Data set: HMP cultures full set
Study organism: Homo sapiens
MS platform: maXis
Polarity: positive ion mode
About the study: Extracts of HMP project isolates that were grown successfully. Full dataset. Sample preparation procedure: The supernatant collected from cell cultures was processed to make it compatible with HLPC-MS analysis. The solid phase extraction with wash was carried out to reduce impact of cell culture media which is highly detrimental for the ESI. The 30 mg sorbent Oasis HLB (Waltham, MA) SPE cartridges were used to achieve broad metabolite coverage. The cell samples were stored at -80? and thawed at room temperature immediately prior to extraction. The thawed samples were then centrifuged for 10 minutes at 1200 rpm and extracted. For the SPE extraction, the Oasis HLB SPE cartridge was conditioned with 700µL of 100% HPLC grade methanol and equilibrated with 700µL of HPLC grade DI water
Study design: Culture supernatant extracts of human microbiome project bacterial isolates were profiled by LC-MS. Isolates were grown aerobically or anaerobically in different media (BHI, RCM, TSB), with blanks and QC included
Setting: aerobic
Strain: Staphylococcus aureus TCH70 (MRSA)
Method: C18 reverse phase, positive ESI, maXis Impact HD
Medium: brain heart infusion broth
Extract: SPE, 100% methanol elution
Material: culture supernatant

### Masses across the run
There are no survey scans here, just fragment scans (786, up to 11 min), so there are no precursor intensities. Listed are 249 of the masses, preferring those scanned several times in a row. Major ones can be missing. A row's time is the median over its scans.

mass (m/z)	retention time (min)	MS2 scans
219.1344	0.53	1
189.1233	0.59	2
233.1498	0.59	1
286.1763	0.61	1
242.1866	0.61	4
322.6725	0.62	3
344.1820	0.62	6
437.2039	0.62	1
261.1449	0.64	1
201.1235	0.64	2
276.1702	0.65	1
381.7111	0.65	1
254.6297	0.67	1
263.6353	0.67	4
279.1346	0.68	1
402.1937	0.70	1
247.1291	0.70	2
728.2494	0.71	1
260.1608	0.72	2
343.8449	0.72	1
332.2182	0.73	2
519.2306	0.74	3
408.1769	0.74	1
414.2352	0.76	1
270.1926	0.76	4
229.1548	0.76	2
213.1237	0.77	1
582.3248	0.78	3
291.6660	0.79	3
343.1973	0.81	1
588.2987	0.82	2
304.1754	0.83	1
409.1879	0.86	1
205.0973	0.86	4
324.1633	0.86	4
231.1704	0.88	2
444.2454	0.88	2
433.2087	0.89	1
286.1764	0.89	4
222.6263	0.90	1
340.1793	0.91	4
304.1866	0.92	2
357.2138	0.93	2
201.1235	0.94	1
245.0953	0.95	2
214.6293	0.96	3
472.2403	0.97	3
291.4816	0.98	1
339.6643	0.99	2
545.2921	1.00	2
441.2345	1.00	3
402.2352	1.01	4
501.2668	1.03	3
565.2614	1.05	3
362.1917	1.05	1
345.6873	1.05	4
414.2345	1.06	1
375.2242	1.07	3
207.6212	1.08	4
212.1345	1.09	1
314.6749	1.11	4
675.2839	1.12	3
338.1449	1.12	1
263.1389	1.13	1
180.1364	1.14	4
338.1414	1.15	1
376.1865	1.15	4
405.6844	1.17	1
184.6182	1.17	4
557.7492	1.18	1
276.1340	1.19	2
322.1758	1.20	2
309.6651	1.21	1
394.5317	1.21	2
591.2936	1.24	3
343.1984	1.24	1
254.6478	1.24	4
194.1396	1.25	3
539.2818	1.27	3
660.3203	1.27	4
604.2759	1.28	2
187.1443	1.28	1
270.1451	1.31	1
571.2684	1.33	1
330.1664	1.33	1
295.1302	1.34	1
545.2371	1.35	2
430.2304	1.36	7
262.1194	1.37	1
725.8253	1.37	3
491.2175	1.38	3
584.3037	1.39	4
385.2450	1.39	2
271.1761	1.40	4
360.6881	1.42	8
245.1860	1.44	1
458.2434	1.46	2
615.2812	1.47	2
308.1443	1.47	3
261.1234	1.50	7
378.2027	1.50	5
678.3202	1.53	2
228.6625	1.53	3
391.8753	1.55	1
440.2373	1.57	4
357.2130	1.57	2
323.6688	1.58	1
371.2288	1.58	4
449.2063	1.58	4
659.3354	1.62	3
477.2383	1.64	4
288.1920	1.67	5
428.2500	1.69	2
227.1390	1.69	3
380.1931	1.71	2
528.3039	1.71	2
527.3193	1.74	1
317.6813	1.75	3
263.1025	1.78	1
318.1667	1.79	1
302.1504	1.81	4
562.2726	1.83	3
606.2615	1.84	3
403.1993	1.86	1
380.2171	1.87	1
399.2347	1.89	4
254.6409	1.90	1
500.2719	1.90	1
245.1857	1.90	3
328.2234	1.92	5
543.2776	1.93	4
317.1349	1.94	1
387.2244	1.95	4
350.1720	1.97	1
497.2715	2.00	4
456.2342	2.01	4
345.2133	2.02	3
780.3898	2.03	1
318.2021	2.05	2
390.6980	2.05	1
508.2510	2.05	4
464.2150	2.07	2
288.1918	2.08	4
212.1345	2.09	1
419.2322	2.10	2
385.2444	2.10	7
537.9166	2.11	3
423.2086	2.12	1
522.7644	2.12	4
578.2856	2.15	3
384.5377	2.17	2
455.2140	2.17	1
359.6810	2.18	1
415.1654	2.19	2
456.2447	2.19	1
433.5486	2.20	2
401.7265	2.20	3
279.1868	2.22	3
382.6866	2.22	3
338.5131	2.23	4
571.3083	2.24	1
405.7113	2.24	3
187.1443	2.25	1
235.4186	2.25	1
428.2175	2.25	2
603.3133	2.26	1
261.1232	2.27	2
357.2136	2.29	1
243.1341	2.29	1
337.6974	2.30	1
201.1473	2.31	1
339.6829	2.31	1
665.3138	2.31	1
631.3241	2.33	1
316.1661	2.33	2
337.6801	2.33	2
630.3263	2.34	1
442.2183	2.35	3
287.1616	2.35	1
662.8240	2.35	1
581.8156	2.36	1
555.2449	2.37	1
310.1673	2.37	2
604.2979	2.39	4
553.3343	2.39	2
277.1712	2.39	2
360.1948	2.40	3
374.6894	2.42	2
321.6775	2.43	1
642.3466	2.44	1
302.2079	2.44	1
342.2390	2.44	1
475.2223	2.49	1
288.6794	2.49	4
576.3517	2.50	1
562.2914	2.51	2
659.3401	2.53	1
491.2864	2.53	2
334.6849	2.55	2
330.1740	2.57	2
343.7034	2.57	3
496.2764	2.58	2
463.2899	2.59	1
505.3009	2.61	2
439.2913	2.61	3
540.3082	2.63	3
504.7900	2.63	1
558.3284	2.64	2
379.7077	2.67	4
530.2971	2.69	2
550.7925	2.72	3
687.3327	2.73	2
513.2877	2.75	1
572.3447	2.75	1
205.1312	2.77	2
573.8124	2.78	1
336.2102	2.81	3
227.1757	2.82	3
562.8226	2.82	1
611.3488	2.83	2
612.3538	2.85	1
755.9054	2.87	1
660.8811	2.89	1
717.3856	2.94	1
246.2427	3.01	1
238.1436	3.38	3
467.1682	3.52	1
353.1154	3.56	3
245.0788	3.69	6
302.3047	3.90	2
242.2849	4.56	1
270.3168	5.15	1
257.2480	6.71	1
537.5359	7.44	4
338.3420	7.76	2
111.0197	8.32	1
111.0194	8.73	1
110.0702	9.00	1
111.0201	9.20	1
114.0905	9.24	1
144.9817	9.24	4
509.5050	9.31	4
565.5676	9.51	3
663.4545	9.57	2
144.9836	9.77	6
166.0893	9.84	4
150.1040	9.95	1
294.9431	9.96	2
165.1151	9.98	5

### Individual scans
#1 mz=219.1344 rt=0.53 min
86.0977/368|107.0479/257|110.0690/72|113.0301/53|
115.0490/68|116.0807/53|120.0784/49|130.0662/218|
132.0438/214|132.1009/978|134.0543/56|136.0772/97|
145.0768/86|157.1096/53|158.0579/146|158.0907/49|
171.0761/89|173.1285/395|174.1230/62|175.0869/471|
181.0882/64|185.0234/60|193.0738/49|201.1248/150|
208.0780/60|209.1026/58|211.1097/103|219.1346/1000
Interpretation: [M+H]+ of C9H18N2O4; a weak lead is Serylleucine, CC(C)CC(NC(=O)C(N)CO)C(=O)O or something close to it. (p = 0.65). Class: Carboxylic acids and derivatives. A better scan would help confirm this.
Peaks: 107.0479 C7H7O+; 115.0490 C4H7N2O2+ (C5H12O2 lost); 132.1009 C6H14NO2+ (C3H5NO2 lost); 171.0761 C7H11N2O3+; 173.1285 C8H17N2O2+ (CH2O2 lost); 219.1346 precursor
Structure candidates for C9H18N2O4 [M+H]+, most likely first: 0.21 Serylleucine, CC(C)CC(NC(=O)C(N)CO)C(=O)O; 0.03 Ser-Ile, CCC(C)C(NC(=O)C(N)CO)C(=O)O; 0.76 none of these

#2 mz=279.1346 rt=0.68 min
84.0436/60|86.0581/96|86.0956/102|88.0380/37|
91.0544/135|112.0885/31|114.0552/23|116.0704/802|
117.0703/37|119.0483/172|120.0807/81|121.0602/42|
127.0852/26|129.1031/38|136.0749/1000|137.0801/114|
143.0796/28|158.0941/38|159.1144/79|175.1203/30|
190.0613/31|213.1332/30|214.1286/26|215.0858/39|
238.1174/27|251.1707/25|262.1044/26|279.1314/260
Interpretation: Level 3: C14H18N2O4 | [M+H]+ | tyrosyl-proline or isomer | NC(Cc1ccc(O)cc1)C(=O)N1CCCC1C(=O)O. Belongs to Carboxylic acids and derivatives.
Peaks: 84.0436 C4H6NO+ (C10H13NO3 lost); 86.0956 C5H12N+ (C9H7NO4 lost); 91.0544 C7H7+ (C7H12N2O4 lost); 114.0552 C5H8NO2+ (C9H11NO2 lost); 116.0704 C5H10NO2+ (C9H9NO2 lost); 117.0703 C9H9+ (C5H10N2O4 lost); 119.0483 C8H7O+ (C6H12N2O3 lost); 120.0807 C8H10N+ (C6H9NO4 lost); 121.0602 C3H9N2O3+ (C11H10O lost); 136.0749 C8H10NO+ (C6H9NO3 lost); 279.1314 precursor

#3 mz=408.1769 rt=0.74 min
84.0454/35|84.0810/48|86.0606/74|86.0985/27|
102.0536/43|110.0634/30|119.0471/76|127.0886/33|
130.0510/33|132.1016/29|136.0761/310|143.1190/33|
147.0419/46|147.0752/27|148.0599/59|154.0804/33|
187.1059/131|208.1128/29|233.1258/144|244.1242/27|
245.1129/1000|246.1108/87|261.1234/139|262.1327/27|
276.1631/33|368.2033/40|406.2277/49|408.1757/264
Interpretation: Likely Tyr-Pro-Glu, NC(Cc1ccc(O)cc1)C(=O)N1CCCC1C(=O)NC(CCC(=O)O)C(=O)O or a close isomer (C19H25N3O7, [M+H]+). (p = 0.73). Class: Polypeptides.
Peaks: 84.0810 C5H10N+; 86.0606 C4H8NO+; 102.0536 C4H8NO2+; 136.0761 C8H10NO+; 148.0599 C5H10NO4+; 187.1059 C8H15N2O3+; 245.1129 C10H17N2O5+ (C9H9NO2 lost); 246.1108 C14H16NO3+ (C5H10N2O4 lost); 261.1234 C14H17N2O3+ (C5H9NO4 lost); 408.1757 precursor

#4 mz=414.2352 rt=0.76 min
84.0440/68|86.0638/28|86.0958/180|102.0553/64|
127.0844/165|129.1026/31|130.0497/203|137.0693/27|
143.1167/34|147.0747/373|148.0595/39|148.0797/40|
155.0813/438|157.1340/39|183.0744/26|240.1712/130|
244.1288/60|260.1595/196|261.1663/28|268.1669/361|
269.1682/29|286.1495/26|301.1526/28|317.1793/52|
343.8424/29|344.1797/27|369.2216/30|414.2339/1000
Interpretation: [M+H]+ of C18H31N5O6; a weak lead is CC(C)CC(NC(=O)CNC(=O)C1CCCN1)C(=O)NC(CCC(N)=O)C(=O)O or something close to it. (p = 0.50). Class: Polypeptides.
Peaks: 84.0440 C4H6NO+; 86.0958 C5H12N+; 102.0553 C4H8NO2+; 130.0497 C5H8NO3+; 143.1167 C7H15N2O+; 148.0595 C5H10NO4+; 155.0813 C7H11N2O2+; 157.1340 C8H17N2O+; 244.1288 C10H18N3O4+ (C8H14N2O2 lost); 260.1595 C11H22N3O4+ (C7H10N2O2 lost); 286.1495 C11H20N5O4+ (C7H12O2 lost); 301.1526 C17H21N2O3+; 317.1793 C13H25N4O5+ (C5H7NO lost); 344.1797 C15H26N3O6+ (C3H6N2 lost); 414.2339 precursor
Structure candidates for C18H31N5O6 [M+H]+, most likely first: 0.23 CC(C)CC(NC(=O)CNC(=O)C1CCCN1)C(=O)NC(CCC(N)=O)C(=O)O; 0.04 CCC(C)C(NC(=O)CNC(=O)C1CCCN1)C(=O)NC(CCC(N)=O)C(=O)O (in silico); 0.73 none of these

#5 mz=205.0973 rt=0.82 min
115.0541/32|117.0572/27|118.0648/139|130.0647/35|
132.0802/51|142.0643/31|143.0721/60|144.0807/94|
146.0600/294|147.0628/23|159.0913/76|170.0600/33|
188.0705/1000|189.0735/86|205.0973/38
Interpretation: Tryptophan, C11H12N2O2, [M+H]+, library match (level 2). SMILES OC(=O)C(N)Cc1c[nH]c2ccccc12 Alternative with the same formula: O=C(O)CNCc1c[nH]c2ccccc12. (Organoheterocyclic compounds / Indoles and derivatives).
Peaks: 115.0541 C9H7+ (C2H6N2O2 lost); 118.0648 C8H8N+ (C3H5NO2 lost); 130.0647 C9H8N+ (C2H5NO2 lost); 132.0802 C9H10N+ (C2H3NO2 lost); 142.0643 C10H8N+ (CH5NO2 lost); 144.0807 C10H10N+ (CH3NO2 lost); 146.0600 C9H8NO+ (C2H5NO lost); 159.0913 C10H11N2+ (CH2O2 lost); 170.0600 C11H8NO+ (H2O + NH3 lost); 188.0705 C11H10NO2+ (NH3 lost); 205.0973 precursor

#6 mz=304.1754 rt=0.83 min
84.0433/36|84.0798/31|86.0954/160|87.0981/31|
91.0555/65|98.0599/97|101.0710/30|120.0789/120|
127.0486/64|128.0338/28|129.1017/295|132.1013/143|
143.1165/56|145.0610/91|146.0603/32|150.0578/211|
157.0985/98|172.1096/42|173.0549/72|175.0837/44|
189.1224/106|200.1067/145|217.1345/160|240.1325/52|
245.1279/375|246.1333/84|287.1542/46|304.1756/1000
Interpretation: [M+H]+ of C15H21N5O2; a weak lead is N=C(N)NCCCC1NC(=O)C(Cc2ccccc2)NC1=O or something close to it. (p = 0.55).
Peaks: 84.0433 C4H6NO+; 84.0798 C5H10N+; 86.0954 C5H12N+; 98.0599 C5H8NO+; 101.0710 C4H9N2O+; 132.1013 C6H14NO2+ (C9H8N4 lost); 146.0603 C9H8NO+ (C6H14N4O lost); 175.0837 C8H9N5+•; 200.1067 C13H14NO+ (C2H8N4O lost); 217.1345 C13H17N2O+ (C2H5N3O lost); 245.1279 C14H17N2O2+ (CH5N3 lost); 304.1756 precursor

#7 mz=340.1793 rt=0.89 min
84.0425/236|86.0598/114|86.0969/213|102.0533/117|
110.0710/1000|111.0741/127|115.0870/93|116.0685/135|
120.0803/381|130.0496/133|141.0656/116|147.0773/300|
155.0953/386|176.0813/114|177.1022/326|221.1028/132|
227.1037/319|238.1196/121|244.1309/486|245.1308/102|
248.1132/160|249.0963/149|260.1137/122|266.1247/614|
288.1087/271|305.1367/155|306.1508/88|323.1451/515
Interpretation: Likely Alogliptin, Cn1c(=O)cc(N2CCCC(N)C2)n(Cc2ccccc2C#N)c1=O or a close isomer (C18H21N5O2, [M+H]+). A better scan would help confirm this. (p = 0.72).
Peaks: 86.0598 C4H8NO+; 86.0969 C5H12N+; 110.0710 C5H8N3+; 115.0870 C5H11N2O+; 120.0803 C8H10N+; 141.0656 C6H9N2O2+ (C12H13N3 lost); 176.0813 C9H10N3O+ (C9H12N2O lost); 177.1022 C10H13N2O+ (C8H9N3O lost); 221.1028 C10H13N4O2+ (C8H9N lost); 227.1037 C13H13N3O+•; 238.1196 C14H14N4+•; 248.1132 C11H14N5O2+ (C7H8 lost); 260.1137 C12H14N5O2+ (C6H8 lost); 305.1367 C18H17N4O+ (H2O + NH3 lost)
Structure candidates for C18H21N5O2 [M+H]+, most likely first: 0.44 Alogliptin, Cn1c(=O)cc(N2CCCC(N)C2)n(Cc2ccccc2C#N)c1=O; 0.56 none of these

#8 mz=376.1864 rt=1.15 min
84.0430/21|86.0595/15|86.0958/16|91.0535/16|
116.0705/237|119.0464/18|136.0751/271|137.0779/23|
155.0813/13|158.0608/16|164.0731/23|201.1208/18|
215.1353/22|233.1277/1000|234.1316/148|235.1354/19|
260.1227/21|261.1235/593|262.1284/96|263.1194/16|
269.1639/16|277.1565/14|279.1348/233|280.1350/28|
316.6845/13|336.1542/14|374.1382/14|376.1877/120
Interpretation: Likely Pro-Tyr-Pro, O=C(NC(Cc1ccc(O)cc1)C(=O)N1CCCC1C(=O)O)C1CCCN1 or a close isomer (C19H25N3O5, [M+H]+). (p = 0.73).
Peaks: 116.0705 C5H10NO2+; 136.0751 C8H10NO+; 233.1277 C13H17N2O2+ (C6H9NO3 lost); 261.1235 C14H17N2O3+ (C5H9NO2 lost); 279.1348 C14H19N2O4+ (C5H7NO lost); 376.1877 precursor

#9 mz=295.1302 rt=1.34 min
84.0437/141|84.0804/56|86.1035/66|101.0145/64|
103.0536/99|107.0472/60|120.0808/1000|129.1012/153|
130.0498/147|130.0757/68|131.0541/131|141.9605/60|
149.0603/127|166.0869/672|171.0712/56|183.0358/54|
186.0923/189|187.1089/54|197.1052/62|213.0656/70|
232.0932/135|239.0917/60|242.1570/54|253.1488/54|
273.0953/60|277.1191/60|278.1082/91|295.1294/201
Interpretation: [M+H]+ of C14H18N2O5. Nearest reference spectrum Glutamylphenylalanine, NC(CCC(=O)NC(Cc1ccccc1)C(=O)O)C(=O)O; the fit is partial, so an isomer is as likely. (Organic acids and derivatives > Carboxylic acids and derivatives).
Peaks: 84.0437 C4H6NO+; 103.0536 C8H7+ (C6H12N2O5 lost); 120.0808 C8H10N+ (C6H9NO5 lost); 130.0498 C5H8NO3+ (C9H11NO2 lost); 149.0603 C9H9O2+ (C5H10N2O3 lost); 166.0869 C9H12NO2+ (C5H7NO3 lost); 295.1294 precursor

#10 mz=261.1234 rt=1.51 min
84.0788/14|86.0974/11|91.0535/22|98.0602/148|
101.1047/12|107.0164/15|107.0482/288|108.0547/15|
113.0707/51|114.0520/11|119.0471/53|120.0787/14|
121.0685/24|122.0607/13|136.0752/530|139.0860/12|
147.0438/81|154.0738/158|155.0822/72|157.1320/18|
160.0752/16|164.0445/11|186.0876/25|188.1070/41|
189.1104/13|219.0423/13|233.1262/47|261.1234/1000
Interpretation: Level 3: C14H16N2O3 | [M+H]+ | cyclo(tyrosyl-prolyl) or isomer | O=C1C(Cc2ccc(O)cc2)N=C(O)C2CCCN12. (Carboxylic acids and derivatives).
Peaks: 91.0535 C7H7+ (C7H10N2O3 lost); 98.0602 C5H8NO+ (C9H9NO2 lost); 107.0482 C7H7O+ (C7H10N2O2 lost); 113.0707 C5H9N2O+ (C9H8O2 lost); 136.0752 C8H10NO+ (C6H7NO2 lost); 147.0438 C9H7O2+ (C5H10N2O lost); 154.0738 C7H10N2O2+•; 155.0822 C7H11N2O2+ (C7H6O lost); 188.1070 C12H14NO+ (C2H3NO2 lost); 233.1262 C13H17N2O2+ (CO lost); 261.1234 precursor

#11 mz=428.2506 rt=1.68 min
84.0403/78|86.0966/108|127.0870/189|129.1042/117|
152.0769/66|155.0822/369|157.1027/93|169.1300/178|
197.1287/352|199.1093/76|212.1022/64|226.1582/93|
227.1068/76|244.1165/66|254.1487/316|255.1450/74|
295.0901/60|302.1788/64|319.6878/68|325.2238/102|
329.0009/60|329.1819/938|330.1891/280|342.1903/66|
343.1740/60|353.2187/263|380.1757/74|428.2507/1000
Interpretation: Likely CC(C)C(N)C(=O)N1CCCC1C(=O)NCC(=O)NC(C(=O)NCC(=O)O)C(C)C or a close isomer (C19H33N5O6, [M+H]+). (p = 0.73). Class: Polypeptides.
Peaks: 86.0966 C5H12N+; 127.0870 C6H11N2O+; 155.0822 C7H11N2O2+; 197.1287 C10H17N2O2+; 212.1022 C9H14N3O3+; 226.1582 C16H20N+; 227.1068 C15H15O2+; 244.1165 C11H18NO5+ (C8H16N4O lost); 254.1487 C12H20N3O3+ (C7H14N2O3 lost); 255.1450 C11H19N4O3+ (C8H15NO3 lost); 329.1819 C14H25N4O5+ (C5H9NO lost); 343.1740 C18H23N4O3+; 353.2187 C17H29N4O4+ (C2H5NO2 lost); 428.2507 precursor

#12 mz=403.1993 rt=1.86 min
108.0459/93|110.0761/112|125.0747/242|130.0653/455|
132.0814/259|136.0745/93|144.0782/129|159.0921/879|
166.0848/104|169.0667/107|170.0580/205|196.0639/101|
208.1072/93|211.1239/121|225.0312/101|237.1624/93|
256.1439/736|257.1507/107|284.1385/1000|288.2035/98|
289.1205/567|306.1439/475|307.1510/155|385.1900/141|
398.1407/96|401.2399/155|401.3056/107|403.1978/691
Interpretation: [M+H]+ of C20H26N4O5; a weak lead is CC(O)C(NC(=O)C(Cc1c[nH]c2ccccc12)NC(=O)C1CCCN1)C(=O)O or something close to it. (p = 0.62). Class: Carboxylic acids and derivatives.
Peaks: 130.0653 C9H8N+; 132.0814 C9H10N+; 136.0745 C8H10NO+; 159.0921 C10H11N2+; 166.0848 C9H12NO2+; 196.0639 C12H8N2O+•; 208.1072 C10H14N3O2+ (C10H13NO3 lost); 211.1239 C14H15N2+ (C6H12N2O5 lost); 237.1624 C18H21+ (C2H6N4O5 lost); 256.1439 C15H18N3O+ (C5H9NO4 lost); 257.1507 C12H21N2O4+ (C8H6N2O lost); 284.1385 C16H18N3O2+ (C4H9NO3 lost); 289.1205 C18H15N3O+•; 306.1439 C15H20N3O4+ (C5H7NO lost); 403.1978 precursor

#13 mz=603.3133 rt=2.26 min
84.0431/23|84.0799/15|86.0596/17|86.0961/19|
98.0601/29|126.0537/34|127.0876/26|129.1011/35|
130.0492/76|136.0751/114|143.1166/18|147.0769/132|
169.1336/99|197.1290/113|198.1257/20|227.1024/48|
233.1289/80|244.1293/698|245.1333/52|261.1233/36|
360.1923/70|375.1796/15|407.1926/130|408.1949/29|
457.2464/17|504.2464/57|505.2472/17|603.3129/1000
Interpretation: Likely CC(C)C(N)C(=O)N1CCCC1C(=O)NC(Cc1ccc(O)cc1)C(=O)N1CCCC1C(=O)NC(CCC(N)=O)C(=O)O or a close isomer (C29H42N6O8, [M+H]+). (p = 0.76). Class: Polypeptides.
Peaks: 98.0601 C5H8NO+; 126.0537 C6H8NO2+; 130.0492 C5H8NO3+; 136.0751 C8H10NO+; 147.0769 C5H11N2O3+; 169.1336 C9H17N2O+; 197.1290 C10H17N2O2+; 233.1289 C13H17N2O2+; 244.1293 C10H18N3O4+; 261.1233 C14H17N2O3+; 603.3129 precursor

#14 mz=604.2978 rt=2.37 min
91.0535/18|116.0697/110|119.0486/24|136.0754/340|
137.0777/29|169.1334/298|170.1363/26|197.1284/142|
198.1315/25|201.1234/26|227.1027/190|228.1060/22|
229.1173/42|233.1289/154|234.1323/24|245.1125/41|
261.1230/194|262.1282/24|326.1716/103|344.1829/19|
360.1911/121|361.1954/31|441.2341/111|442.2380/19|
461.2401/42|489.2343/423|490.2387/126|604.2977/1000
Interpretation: Likely beta-casochemotide-1, CC(C)C(NC(=O)C1CCCN1C(=O)C(N)Cc1ccc(O)cc1)C(=O)NC(CCC(=O)O)C(=O)N1CCCC1C(=O)O or a close isomer (C29H41N5O9, [M+H]+). (p = 0.78). Class: Polypeptides.
Peaks: 91.0535 C7H7+; 116.0697 C5H10NO2+; 119.0486 C8H7O+; 136.0754 C8H10NO+; 169.1334 C9H17N2O+; 197.1284 C10H17N2O2+; 201.1234 C9H17N2O3+; 227.1027 C10H15N2O4+; 229.1173 C10H17N2O4+; 233.1289 C13H17N2O2+; 245.1125 C10H17N2O5+; 261.1230 C14H17N2O3+; 360.1911 C19H26N3O4+; 489.2343 C24H33N4O7+ (C5H9NO2 lost); 604.2977 precursor

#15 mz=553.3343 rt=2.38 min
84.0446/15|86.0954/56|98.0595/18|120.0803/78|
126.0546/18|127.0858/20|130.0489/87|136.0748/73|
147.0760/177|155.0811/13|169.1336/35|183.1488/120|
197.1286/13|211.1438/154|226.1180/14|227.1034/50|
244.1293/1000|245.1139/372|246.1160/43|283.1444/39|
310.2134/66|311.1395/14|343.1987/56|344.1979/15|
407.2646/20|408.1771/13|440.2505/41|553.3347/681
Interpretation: [M+H]+ of C26H44N6O7; a weak lead is CC(C)CC(N)C(=O)N1CCCC1C(=O)NC(C(=O)N1CCCC1C(=O)NC(CCC(N)=O)C(=O)O)C(C)C or something close to it. (p = 0.58).
Peaks: 86.0954 C5H12N+; 120.0803 C8H10N+; 130.0489 C5H8NO3+; 136.0748 C8H10NO+; 147.0760 C5H11N2O3+; 183.1488 C10H19N2O+; 211.1438 C11H19N2O2+; 244.1293 C10H18N3O4+; 553.3347 precursor

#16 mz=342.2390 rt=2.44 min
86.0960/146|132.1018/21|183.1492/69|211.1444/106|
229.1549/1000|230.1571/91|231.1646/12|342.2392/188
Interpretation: Putatively diprotin A (C17H31N3O4, [M+H]+): CCC(C)C(N)C(=O)N1CCCC1C(=O)NC(C(=O)O)C(C)CC Regioisomers cannot be ruled out by MS2. (Organic acids and derivatives > Carboxylic acids and derivatives).
Peaks: 86.0960 C5H12N+; 132.1018 C6H14NO2+; 183.1492 C10H19N2O+ (C7H13NO3 lost); 211.1444 C11H19N2O2+ (C6H13NO2 lost); 229.1549 C11H21N2O3+ (C6H11NO lost); 342.2392 precursor

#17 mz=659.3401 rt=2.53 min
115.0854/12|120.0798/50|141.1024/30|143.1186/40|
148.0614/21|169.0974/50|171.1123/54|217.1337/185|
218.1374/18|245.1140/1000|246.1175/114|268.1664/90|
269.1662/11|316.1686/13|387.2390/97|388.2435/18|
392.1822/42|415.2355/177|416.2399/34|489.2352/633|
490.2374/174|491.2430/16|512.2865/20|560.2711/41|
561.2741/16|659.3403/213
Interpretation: Likely CC(NC(=O)C(N)C(C)C)C(=O)N1CCCC1C(=O)NC(Cc1ccccc1)C(=O)N1CCCC1C(=O)NC(CCC(=O)O)C(=O)O or a close isomer (C32H46N6O9, [M+H]+). (p = 0.79). Class: Carboxylic acids and derivatives.
Peaks: 120.0798 C8H10N+; 169.0974 C8H13N2O2+; 171.1123 C8H15N2O2+; 217.1337 C13H17N2O+; 560.2711 C27H38N5O8+ (C5H9NO lost); 659.3403 precursor

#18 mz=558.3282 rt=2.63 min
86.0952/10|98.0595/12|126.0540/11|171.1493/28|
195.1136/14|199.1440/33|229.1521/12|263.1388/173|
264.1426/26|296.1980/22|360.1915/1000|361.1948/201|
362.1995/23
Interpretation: Likely CC(C)C(N)C(=O)NC(C(=O)N1CCCC1C(=O)N1CCCC1C(=O)NC(Cc1ccccc1)C(=O)O)C(C)C or a close isomer (C29H43N5O6, [M+H]+). (p = 0.78). Class: Polypeptides.
Peaks: 263.1388 C14H19N2O3+; 360.1915 C19H26N3O4+ (C10H18N2O2 lost)

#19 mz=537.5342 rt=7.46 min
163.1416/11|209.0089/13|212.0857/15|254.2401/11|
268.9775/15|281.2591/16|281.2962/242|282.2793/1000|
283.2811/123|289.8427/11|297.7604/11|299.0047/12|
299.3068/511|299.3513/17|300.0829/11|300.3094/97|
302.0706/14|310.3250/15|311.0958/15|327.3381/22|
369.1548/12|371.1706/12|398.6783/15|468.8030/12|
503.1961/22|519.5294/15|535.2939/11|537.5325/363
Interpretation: [M+H]+ of C34H68N2O2; a weak lead is N-[2-(hexadecanoylamino)ethyl]hexadecanamide, CCCCCCCCCCCCCCCC(=O)NCCNC(=O)CCCCCCCCCCCCCCC or something close to it. (p = 0.67). Class: Fatty Acyls.
Peaks: 281.2962 C18H37N2+; 282.2793 C18H36NO+; 299.3068 C18H39N2O+; 537.5325 precursor

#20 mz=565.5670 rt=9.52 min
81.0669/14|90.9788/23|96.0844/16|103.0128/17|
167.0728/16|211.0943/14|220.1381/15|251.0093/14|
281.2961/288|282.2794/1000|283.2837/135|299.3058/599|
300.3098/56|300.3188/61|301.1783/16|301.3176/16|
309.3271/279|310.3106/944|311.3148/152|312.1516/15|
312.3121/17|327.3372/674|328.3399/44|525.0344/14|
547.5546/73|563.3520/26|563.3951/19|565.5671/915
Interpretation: Likely N-[2-(hexadecanoylamino)ethyl]octadecanamide, CCCCCCCCCCCCCCCCCC(=O)NCCNC(=O)CCCCCCCCCCCCCCC or a close isomer (C36H72N2O2, [M+H]+). (p = 0.72).
Peaks: 281.2961 C18H37N2+; 282.2794 C18H36NO+; 299.3058 C18H39N2O+; 309.3271 C20H41N2+; 310.3106 C20H40NO+; 327.3372 C20H43N2O+; 547.5546 C36H71N2O+ (H2O lost); 565.5671 precursor

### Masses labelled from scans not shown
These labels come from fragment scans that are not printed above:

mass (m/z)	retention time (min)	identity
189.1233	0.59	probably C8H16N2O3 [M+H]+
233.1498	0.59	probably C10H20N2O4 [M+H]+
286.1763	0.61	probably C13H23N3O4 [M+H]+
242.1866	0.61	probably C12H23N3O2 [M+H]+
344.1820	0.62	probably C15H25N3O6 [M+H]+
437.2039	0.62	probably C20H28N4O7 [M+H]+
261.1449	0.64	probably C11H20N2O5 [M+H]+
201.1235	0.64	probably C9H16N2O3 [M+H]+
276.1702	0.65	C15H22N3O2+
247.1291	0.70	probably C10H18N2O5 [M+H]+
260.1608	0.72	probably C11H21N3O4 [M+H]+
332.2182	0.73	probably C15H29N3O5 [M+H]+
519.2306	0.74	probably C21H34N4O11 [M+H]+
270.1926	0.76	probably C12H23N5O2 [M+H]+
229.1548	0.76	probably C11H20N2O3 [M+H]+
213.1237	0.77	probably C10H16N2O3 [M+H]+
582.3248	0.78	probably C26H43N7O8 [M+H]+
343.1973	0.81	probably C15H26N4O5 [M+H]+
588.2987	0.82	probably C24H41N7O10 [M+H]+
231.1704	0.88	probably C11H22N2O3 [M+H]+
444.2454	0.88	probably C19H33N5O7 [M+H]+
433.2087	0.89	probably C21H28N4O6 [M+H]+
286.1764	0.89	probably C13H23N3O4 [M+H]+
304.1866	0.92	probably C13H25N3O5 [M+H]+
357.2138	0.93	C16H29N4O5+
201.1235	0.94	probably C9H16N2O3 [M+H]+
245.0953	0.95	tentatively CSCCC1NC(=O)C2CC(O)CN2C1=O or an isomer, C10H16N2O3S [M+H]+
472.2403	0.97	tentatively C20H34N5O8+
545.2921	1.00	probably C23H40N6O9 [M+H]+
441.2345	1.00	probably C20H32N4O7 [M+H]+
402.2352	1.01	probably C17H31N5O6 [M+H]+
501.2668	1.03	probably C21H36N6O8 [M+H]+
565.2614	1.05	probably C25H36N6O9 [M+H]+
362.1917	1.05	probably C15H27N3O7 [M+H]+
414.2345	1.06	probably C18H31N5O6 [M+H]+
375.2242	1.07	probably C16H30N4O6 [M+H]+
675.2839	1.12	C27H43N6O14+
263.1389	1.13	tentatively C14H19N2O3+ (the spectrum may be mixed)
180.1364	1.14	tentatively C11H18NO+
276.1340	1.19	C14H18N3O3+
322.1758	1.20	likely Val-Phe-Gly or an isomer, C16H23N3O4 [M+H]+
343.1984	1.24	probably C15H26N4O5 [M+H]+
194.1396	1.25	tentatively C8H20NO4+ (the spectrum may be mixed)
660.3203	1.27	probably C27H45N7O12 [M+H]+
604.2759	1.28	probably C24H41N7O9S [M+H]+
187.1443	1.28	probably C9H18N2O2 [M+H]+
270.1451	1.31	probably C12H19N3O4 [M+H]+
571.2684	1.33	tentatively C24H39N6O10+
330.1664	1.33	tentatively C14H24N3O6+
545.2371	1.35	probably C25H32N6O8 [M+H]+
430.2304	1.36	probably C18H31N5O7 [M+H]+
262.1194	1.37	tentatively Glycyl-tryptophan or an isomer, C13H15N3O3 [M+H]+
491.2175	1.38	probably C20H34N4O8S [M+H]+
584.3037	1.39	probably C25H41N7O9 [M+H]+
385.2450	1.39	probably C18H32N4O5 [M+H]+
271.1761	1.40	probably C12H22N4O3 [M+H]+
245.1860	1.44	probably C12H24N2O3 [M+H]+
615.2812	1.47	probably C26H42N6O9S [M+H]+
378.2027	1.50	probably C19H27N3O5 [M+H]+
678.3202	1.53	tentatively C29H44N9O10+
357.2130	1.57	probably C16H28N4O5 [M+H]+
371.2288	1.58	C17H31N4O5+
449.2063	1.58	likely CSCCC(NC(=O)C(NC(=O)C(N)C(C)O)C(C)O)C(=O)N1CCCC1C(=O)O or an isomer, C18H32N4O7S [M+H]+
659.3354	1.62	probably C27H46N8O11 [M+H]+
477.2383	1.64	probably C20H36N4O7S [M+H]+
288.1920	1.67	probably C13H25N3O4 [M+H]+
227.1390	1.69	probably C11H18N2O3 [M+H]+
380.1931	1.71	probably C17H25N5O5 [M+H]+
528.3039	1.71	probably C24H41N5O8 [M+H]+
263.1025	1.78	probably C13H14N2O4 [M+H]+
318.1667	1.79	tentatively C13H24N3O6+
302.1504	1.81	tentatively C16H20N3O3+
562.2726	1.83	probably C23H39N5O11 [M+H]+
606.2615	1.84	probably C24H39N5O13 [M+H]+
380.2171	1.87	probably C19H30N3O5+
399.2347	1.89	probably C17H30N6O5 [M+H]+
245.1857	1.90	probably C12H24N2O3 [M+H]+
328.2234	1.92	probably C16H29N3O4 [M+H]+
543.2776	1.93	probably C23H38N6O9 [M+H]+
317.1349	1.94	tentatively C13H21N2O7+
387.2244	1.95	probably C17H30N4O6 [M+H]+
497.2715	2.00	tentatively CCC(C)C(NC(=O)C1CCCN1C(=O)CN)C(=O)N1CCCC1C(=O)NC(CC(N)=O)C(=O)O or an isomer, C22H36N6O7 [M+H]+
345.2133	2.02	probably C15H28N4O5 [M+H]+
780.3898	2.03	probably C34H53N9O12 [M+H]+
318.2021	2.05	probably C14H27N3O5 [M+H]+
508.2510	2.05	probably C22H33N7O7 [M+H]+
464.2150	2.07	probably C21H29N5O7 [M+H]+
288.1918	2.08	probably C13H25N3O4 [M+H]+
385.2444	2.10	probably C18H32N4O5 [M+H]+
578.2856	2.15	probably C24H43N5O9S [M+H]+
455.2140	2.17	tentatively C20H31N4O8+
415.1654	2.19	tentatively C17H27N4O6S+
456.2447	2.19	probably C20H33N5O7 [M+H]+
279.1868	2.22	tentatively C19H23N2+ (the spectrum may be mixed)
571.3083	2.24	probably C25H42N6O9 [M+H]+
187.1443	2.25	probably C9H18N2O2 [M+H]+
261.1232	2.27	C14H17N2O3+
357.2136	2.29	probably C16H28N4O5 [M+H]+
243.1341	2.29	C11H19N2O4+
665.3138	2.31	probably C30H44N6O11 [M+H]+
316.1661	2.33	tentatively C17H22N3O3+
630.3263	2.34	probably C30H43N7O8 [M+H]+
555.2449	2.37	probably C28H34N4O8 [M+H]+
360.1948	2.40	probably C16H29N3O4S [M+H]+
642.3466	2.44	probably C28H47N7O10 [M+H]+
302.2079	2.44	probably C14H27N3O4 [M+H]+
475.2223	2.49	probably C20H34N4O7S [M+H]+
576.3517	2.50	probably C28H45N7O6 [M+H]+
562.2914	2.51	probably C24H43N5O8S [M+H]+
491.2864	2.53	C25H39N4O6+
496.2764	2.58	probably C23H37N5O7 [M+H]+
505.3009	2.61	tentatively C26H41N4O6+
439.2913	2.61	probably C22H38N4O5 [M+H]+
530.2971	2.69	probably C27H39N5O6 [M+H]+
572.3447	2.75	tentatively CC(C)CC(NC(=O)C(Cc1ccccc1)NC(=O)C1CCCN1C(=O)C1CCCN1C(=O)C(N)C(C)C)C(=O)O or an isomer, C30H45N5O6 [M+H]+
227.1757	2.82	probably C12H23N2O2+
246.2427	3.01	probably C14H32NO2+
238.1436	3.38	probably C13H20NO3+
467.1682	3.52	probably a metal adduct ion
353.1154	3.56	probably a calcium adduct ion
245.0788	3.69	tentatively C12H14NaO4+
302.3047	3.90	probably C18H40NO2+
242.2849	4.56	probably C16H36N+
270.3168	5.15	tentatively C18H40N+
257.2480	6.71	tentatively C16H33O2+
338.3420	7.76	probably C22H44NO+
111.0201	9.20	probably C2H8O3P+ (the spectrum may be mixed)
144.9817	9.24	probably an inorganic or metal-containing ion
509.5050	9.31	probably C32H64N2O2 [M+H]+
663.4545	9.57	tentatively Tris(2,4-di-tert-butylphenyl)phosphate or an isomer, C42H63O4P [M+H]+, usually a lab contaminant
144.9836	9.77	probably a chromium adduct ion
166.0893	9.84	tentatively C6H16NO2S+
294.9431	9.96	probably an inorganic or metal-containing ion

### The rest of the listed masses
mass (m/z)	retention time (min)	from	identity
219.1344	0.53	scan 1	tentatively Serylleucine or an isomer, C9H18N2O4 [M+H]+
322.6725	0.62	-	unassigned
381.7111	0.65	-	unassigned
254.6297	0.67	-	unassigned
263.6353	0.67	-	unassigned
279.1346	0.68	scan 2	tentatively tyrosyl-proline or an isomer, C14H18N2O4 [M+H]+
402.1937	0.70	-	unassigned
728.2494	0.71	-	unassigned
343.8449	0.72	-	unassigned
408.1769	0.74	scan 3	likely Tyr-Pro-Glu or an isomer, C19H25N3O7 [M+H]+
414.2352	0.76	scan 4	tentatively CC(C)CC(NC(=O)CNC(=O)C1CCCN1)C(=O)NC(CCC(N)=O)C(=O)O or an isomer, C18H31N5O6 [M+H]+
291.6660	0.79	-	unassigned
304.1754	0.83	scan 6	tentatively N=C(N)NCCCC1NC(=O)C(Cc2ccccc2)NC1=O or an isomer, C15H21N5O2 [M+H]+
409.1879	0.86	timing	probably [2M+H]+ of the molecule that gives 205.0973 (putatively Tryptophan or an isomer)
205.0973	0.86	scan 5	putatively Tryptophan or an isomer, C11H12N2O2 [M+H]+
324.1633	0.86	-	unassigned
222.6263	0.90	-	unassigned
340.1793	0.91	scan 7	likely Alogliptin or an isomer, C18H21N5O2 [M+H]+
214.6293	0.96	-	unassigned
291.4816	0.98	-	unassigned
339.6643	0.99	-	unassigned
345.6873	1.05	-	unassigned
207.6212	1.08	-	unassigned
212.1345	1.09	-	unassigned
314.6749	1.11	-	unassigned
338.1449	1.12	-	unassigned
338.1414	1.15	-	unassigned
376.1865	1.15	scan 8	likely Pro-Tyr-Pro or an isomer, C19H25N3O5 [M+H]+
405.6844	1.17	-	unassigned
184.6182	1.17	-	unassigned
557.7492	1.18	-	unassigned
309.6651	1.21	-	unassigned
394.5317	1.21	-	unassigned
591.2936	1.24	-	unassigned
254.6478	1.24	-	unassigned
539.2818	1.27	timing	probably [2M+H]+ of the molecule that gives 270.1451 (C12H19N3O4)
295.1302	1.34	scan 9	tentatively Glutamylphenylalanine or an isomer, C14H18N2O5 [M+H]+
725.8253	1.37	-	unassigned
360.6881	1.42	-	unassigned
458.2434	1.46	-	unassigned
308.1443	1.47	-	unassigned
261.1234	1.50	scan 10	tentatively cyclo(tyrosyl-prolyl) or an isomer, C14H16N2O3 [M+H]+
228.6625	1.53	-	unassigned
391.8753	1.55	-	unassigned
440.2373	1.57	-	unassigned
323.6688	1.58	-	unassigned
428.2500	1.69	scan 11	likely CC(C)C(N)C(=O)N1CCCC1C(=O)NCC(=O)NC(C(=O)NCC(=O)O)C(C)C or an isomer, C19H33N5O6 [M+H]+
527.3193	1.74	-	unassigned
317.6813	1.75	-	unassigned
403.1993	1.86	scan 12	tentatively CC(O)C(NC(=O)C(Cc1c[nH]c2ccccc12)NC(=O)C1CCCN1)C(=O)O or an isomer, C20H26N4O5 [M+H]+
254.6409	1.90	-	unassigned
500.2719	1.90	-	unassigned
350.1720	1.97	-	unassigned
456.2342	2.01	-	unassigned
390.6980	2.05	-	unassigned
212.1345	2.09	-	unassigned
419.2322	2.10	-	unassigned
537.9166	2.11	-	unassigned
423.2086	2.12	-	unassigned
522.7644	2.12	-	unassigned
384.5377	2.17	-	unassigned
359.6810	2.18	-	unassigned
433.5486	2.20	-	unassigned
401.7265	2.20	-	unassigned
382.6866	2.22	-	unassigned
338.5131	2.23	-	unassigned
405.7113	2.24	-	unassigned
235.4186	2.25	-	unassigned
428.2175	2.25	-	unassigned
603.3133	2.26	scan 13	likely CC(C)C(N)C(=O)N1CCCC1C(=O)NC(Cc1ccc(O)cc1)C(=O)N1CCCC1C(=O)NC(CCC(N)=O)C(=O)O or an isomer, C29H42N6O8 [M+H]+
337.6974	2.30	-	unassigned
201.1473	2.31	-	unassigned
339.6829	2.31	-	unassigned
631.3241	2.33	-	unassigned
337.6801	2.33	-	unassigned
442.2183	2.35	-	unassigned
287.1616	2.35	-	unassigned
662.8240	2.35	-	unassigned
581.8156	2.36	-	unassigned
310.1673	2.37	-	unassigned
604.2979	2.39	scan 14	likely beta-casochemotide-1 or an isomer, C29H41N5O9 [M+H]+
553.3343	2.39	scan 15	tentatively CC(C)CC(N)C(=O)N1CCCC1C(=O)NC(C(=O)N1CCCC1C(=O)NC(CCC(N)=O)C(=O)O)C(C)C or an isomer, C26H44N6O7 [M+H]+
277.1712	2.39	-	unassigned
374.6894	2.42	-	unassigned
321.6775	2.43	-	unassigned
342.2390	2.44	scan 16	putatively diprotin A or an isomer, C17H31N3O4 [M+H]+
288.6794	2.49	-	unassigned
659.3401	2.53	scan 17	likely CC(NC(=O)C(N)C(C)C)C(=O)N1CCCC1C(=O)NC(Cc1ccccc1)C(=O)N1CCCC1C(=O)NC(CCC(=O)O)C(=O)O or an isomer, C32H46N6O9 [M+H]+
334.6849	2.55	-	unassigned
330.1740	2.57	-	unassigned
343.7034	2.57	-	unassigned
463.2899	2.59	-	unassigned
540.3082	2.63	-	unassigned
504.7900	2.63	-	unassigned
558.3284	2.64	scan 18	likely CC(C)C(N)C(=O)NC(C(=O)N1CCCC1C(=O)N1CCCC1C(=O)NC(Cc1ccccc1)C(=O)O)C(C)C or an isomer, C29H43N5O6 [M+H]+
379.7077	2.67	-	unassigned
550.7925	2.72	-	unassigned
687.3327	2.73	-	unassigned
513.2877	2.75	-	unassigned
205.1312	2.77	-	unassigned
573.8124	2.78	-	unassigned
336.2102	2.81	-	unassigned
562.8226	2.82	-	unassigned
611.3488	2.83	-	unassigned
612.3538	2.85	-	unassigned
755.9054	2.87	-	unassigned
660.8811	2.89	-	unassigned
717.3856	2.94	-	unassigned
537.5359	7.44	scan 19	tentatively N-[2-(hexadecanoylamino)ethyl]hexadecanamide or an isomer, C34H68N2O2 [M+H]+, usually a lab contaminant
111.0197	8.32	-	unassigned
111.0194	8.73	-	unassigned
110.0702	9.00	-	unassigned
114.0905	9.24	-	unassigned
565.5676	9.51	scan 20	likely N-[2-(hexadecanoylamino)ethyl]octadecanamide or an isomer, C36H72N2O2 [M+H]+, usually a lab contaminant
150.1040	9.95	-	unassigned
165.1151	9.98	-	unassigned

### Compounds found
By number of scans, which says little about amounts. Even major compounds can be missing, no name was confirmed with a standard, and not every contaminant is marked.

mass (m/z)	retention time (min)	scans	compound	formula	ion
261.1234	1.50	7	tentatively cyclo(tyrosyl-prolyl) or an isomer	C14H16N2O3	[M+H]+
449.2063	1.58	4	likely CSCCC(NC(=O)C(NC(=O)C(N)C(C)O)C(C)O)C(=O)N1CCCC1C(=O)O or an isomer	C18H32N4O7S	[M+H]+
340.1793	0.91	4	likely Alogliptin or an isomer	C18H21N5O2	[M+H]+
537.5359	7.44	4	tentatively N-[2-(hexadecanoylamino)ethyl]hexadecanamide or an isomer, usually a lab contaminant	C34H68N2O2	[M+H]+
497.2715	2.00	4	tentatively CCC(C)C(NC(=O)C1CCCN1C(=O)CN)C(=O)N1CCCC1C(=O)NC(CC(N)=O)C(=O)O or an isomer	C22H36N6O7	[M+H]+
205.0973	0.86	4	putatively Tryptophan or an isomer	C11H12N2O2	[M+H]+
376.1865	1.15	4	likely Pro-Tyr-Pro or an isomer	C19H25N3O5	[M+H]+
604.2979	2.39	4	likely beta-casochemotide-1 or an isomer	C29H41N5O9	[M+H]+
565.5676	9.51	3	likely N-[2-(hexadecanoylamino)ethyl]octadecanamide or an isomer, usually a lab contaminant	C36H72N2O2	[M+H]+
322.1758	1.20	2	likely Val-Phe-Gly or an isomer	C16H23N3O4	[M+H]+
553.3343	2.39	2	tentatively CC(C)CC(N)C(=O)N1CCCC1C(=O)NC(C(=O)N1CCCC1C(=O)NC(CCC(N)=O)C(=O)O)C(C)C or an isomer	C26H44N6O7	[M+H]+
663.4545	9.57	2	tentatively Tris(2,4-di-tert-butylphenyl)phosphate or an isomer, usually a lab contaminant	C42H63O4P	[M+H]+
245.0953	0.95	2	tentatively CSCCC1NC(=O)C2CC(O)CN2C1=O or an isomer	C10H16N2O3S	[M+H]+
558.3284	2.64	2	likely CC(C)C(N)C(=O)NC(C(=O)N1CCCC1C(=O)N1CCCC1C(=O)NC(Cc1ccccc1)C(=O)O)C(C)C or an isomer	C29H43N5O6	[M+H]+
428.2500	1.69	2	likely CC(C)C(N)C(=O)N1CCCC1C(=O)NCC(=O)NC(C(=O)NCC(=O)O)C(C)C or an isomer	C19H33N5O6	[M+H]+
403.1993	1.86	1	tentatively CC(O)C(NC(=O)C(Cc1c[nH]c2ccccc12)NC(=O)C1CCCN1)C(=O)O or an isomer	C20H26N4O5	[M+H]+
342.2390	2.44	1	putatively diprotin A or an isomer	C17H31N3O4	[M+H]+
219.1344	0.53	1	tentatively Serylleucine or an isomer	C9H18N2O4	[M+H]+
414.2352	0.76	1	tentatively CC(C)CC(NC(=O)CNC(=O)C1CCCN1)C(=O)NC(CCC(N)=O)C(=O)O or an isomer	C18H31N5O6	[M+H]+
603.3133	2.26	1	likely CC(C)C(N)C(=O)N1CCCC1C(=O)NC(Cc1ccc(O)cc1)C(=O)N1CCCC1C(=O)NC(CCC(N)=O)C(=O)O or an isomer	C29H42N6O8	[M+H]+
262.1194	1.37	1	tentatively Glycyl-tryptophan or an isomer	C13H15N3O3	[M+H]+
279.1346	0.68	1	tentatively tyrosyl-proline or an isomer	C14H18N2O4	[M+H]+
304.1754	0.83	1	tentatively N=C(N)NCCCC1NC(=O)C(Cc2ccccc2)NC1=O or an isomer	C15H21N5O2	[M+H]+
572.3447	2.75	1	tentatively CC(C)CC(NC(=O)C(Cc1ccccc1)NC(=O)C1CCCN1C(=O)C1CCCN1C(=O)C(N)C(C)C)C(=O)O or an isomer	C30H45N5O6	[M+H]+
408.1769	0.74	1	likely Tyr-Pro-Glu or an isomer	C19H25N3O7	[M+H]+
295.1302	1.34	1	tentatively Glutamylphenylalanine or an isomer	C14H18N2O5	[M+H]+
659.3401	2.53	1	likely CC(NC(=O)C(N)C(C)C)C(=O)N1CCCC1C(=O)NC(Cc1ccccc1)C(=O)N1CCCC1C(=O)NC(CCC(=O)O)C(=O)O or an isomer	C32H46N6O9	[M+H]+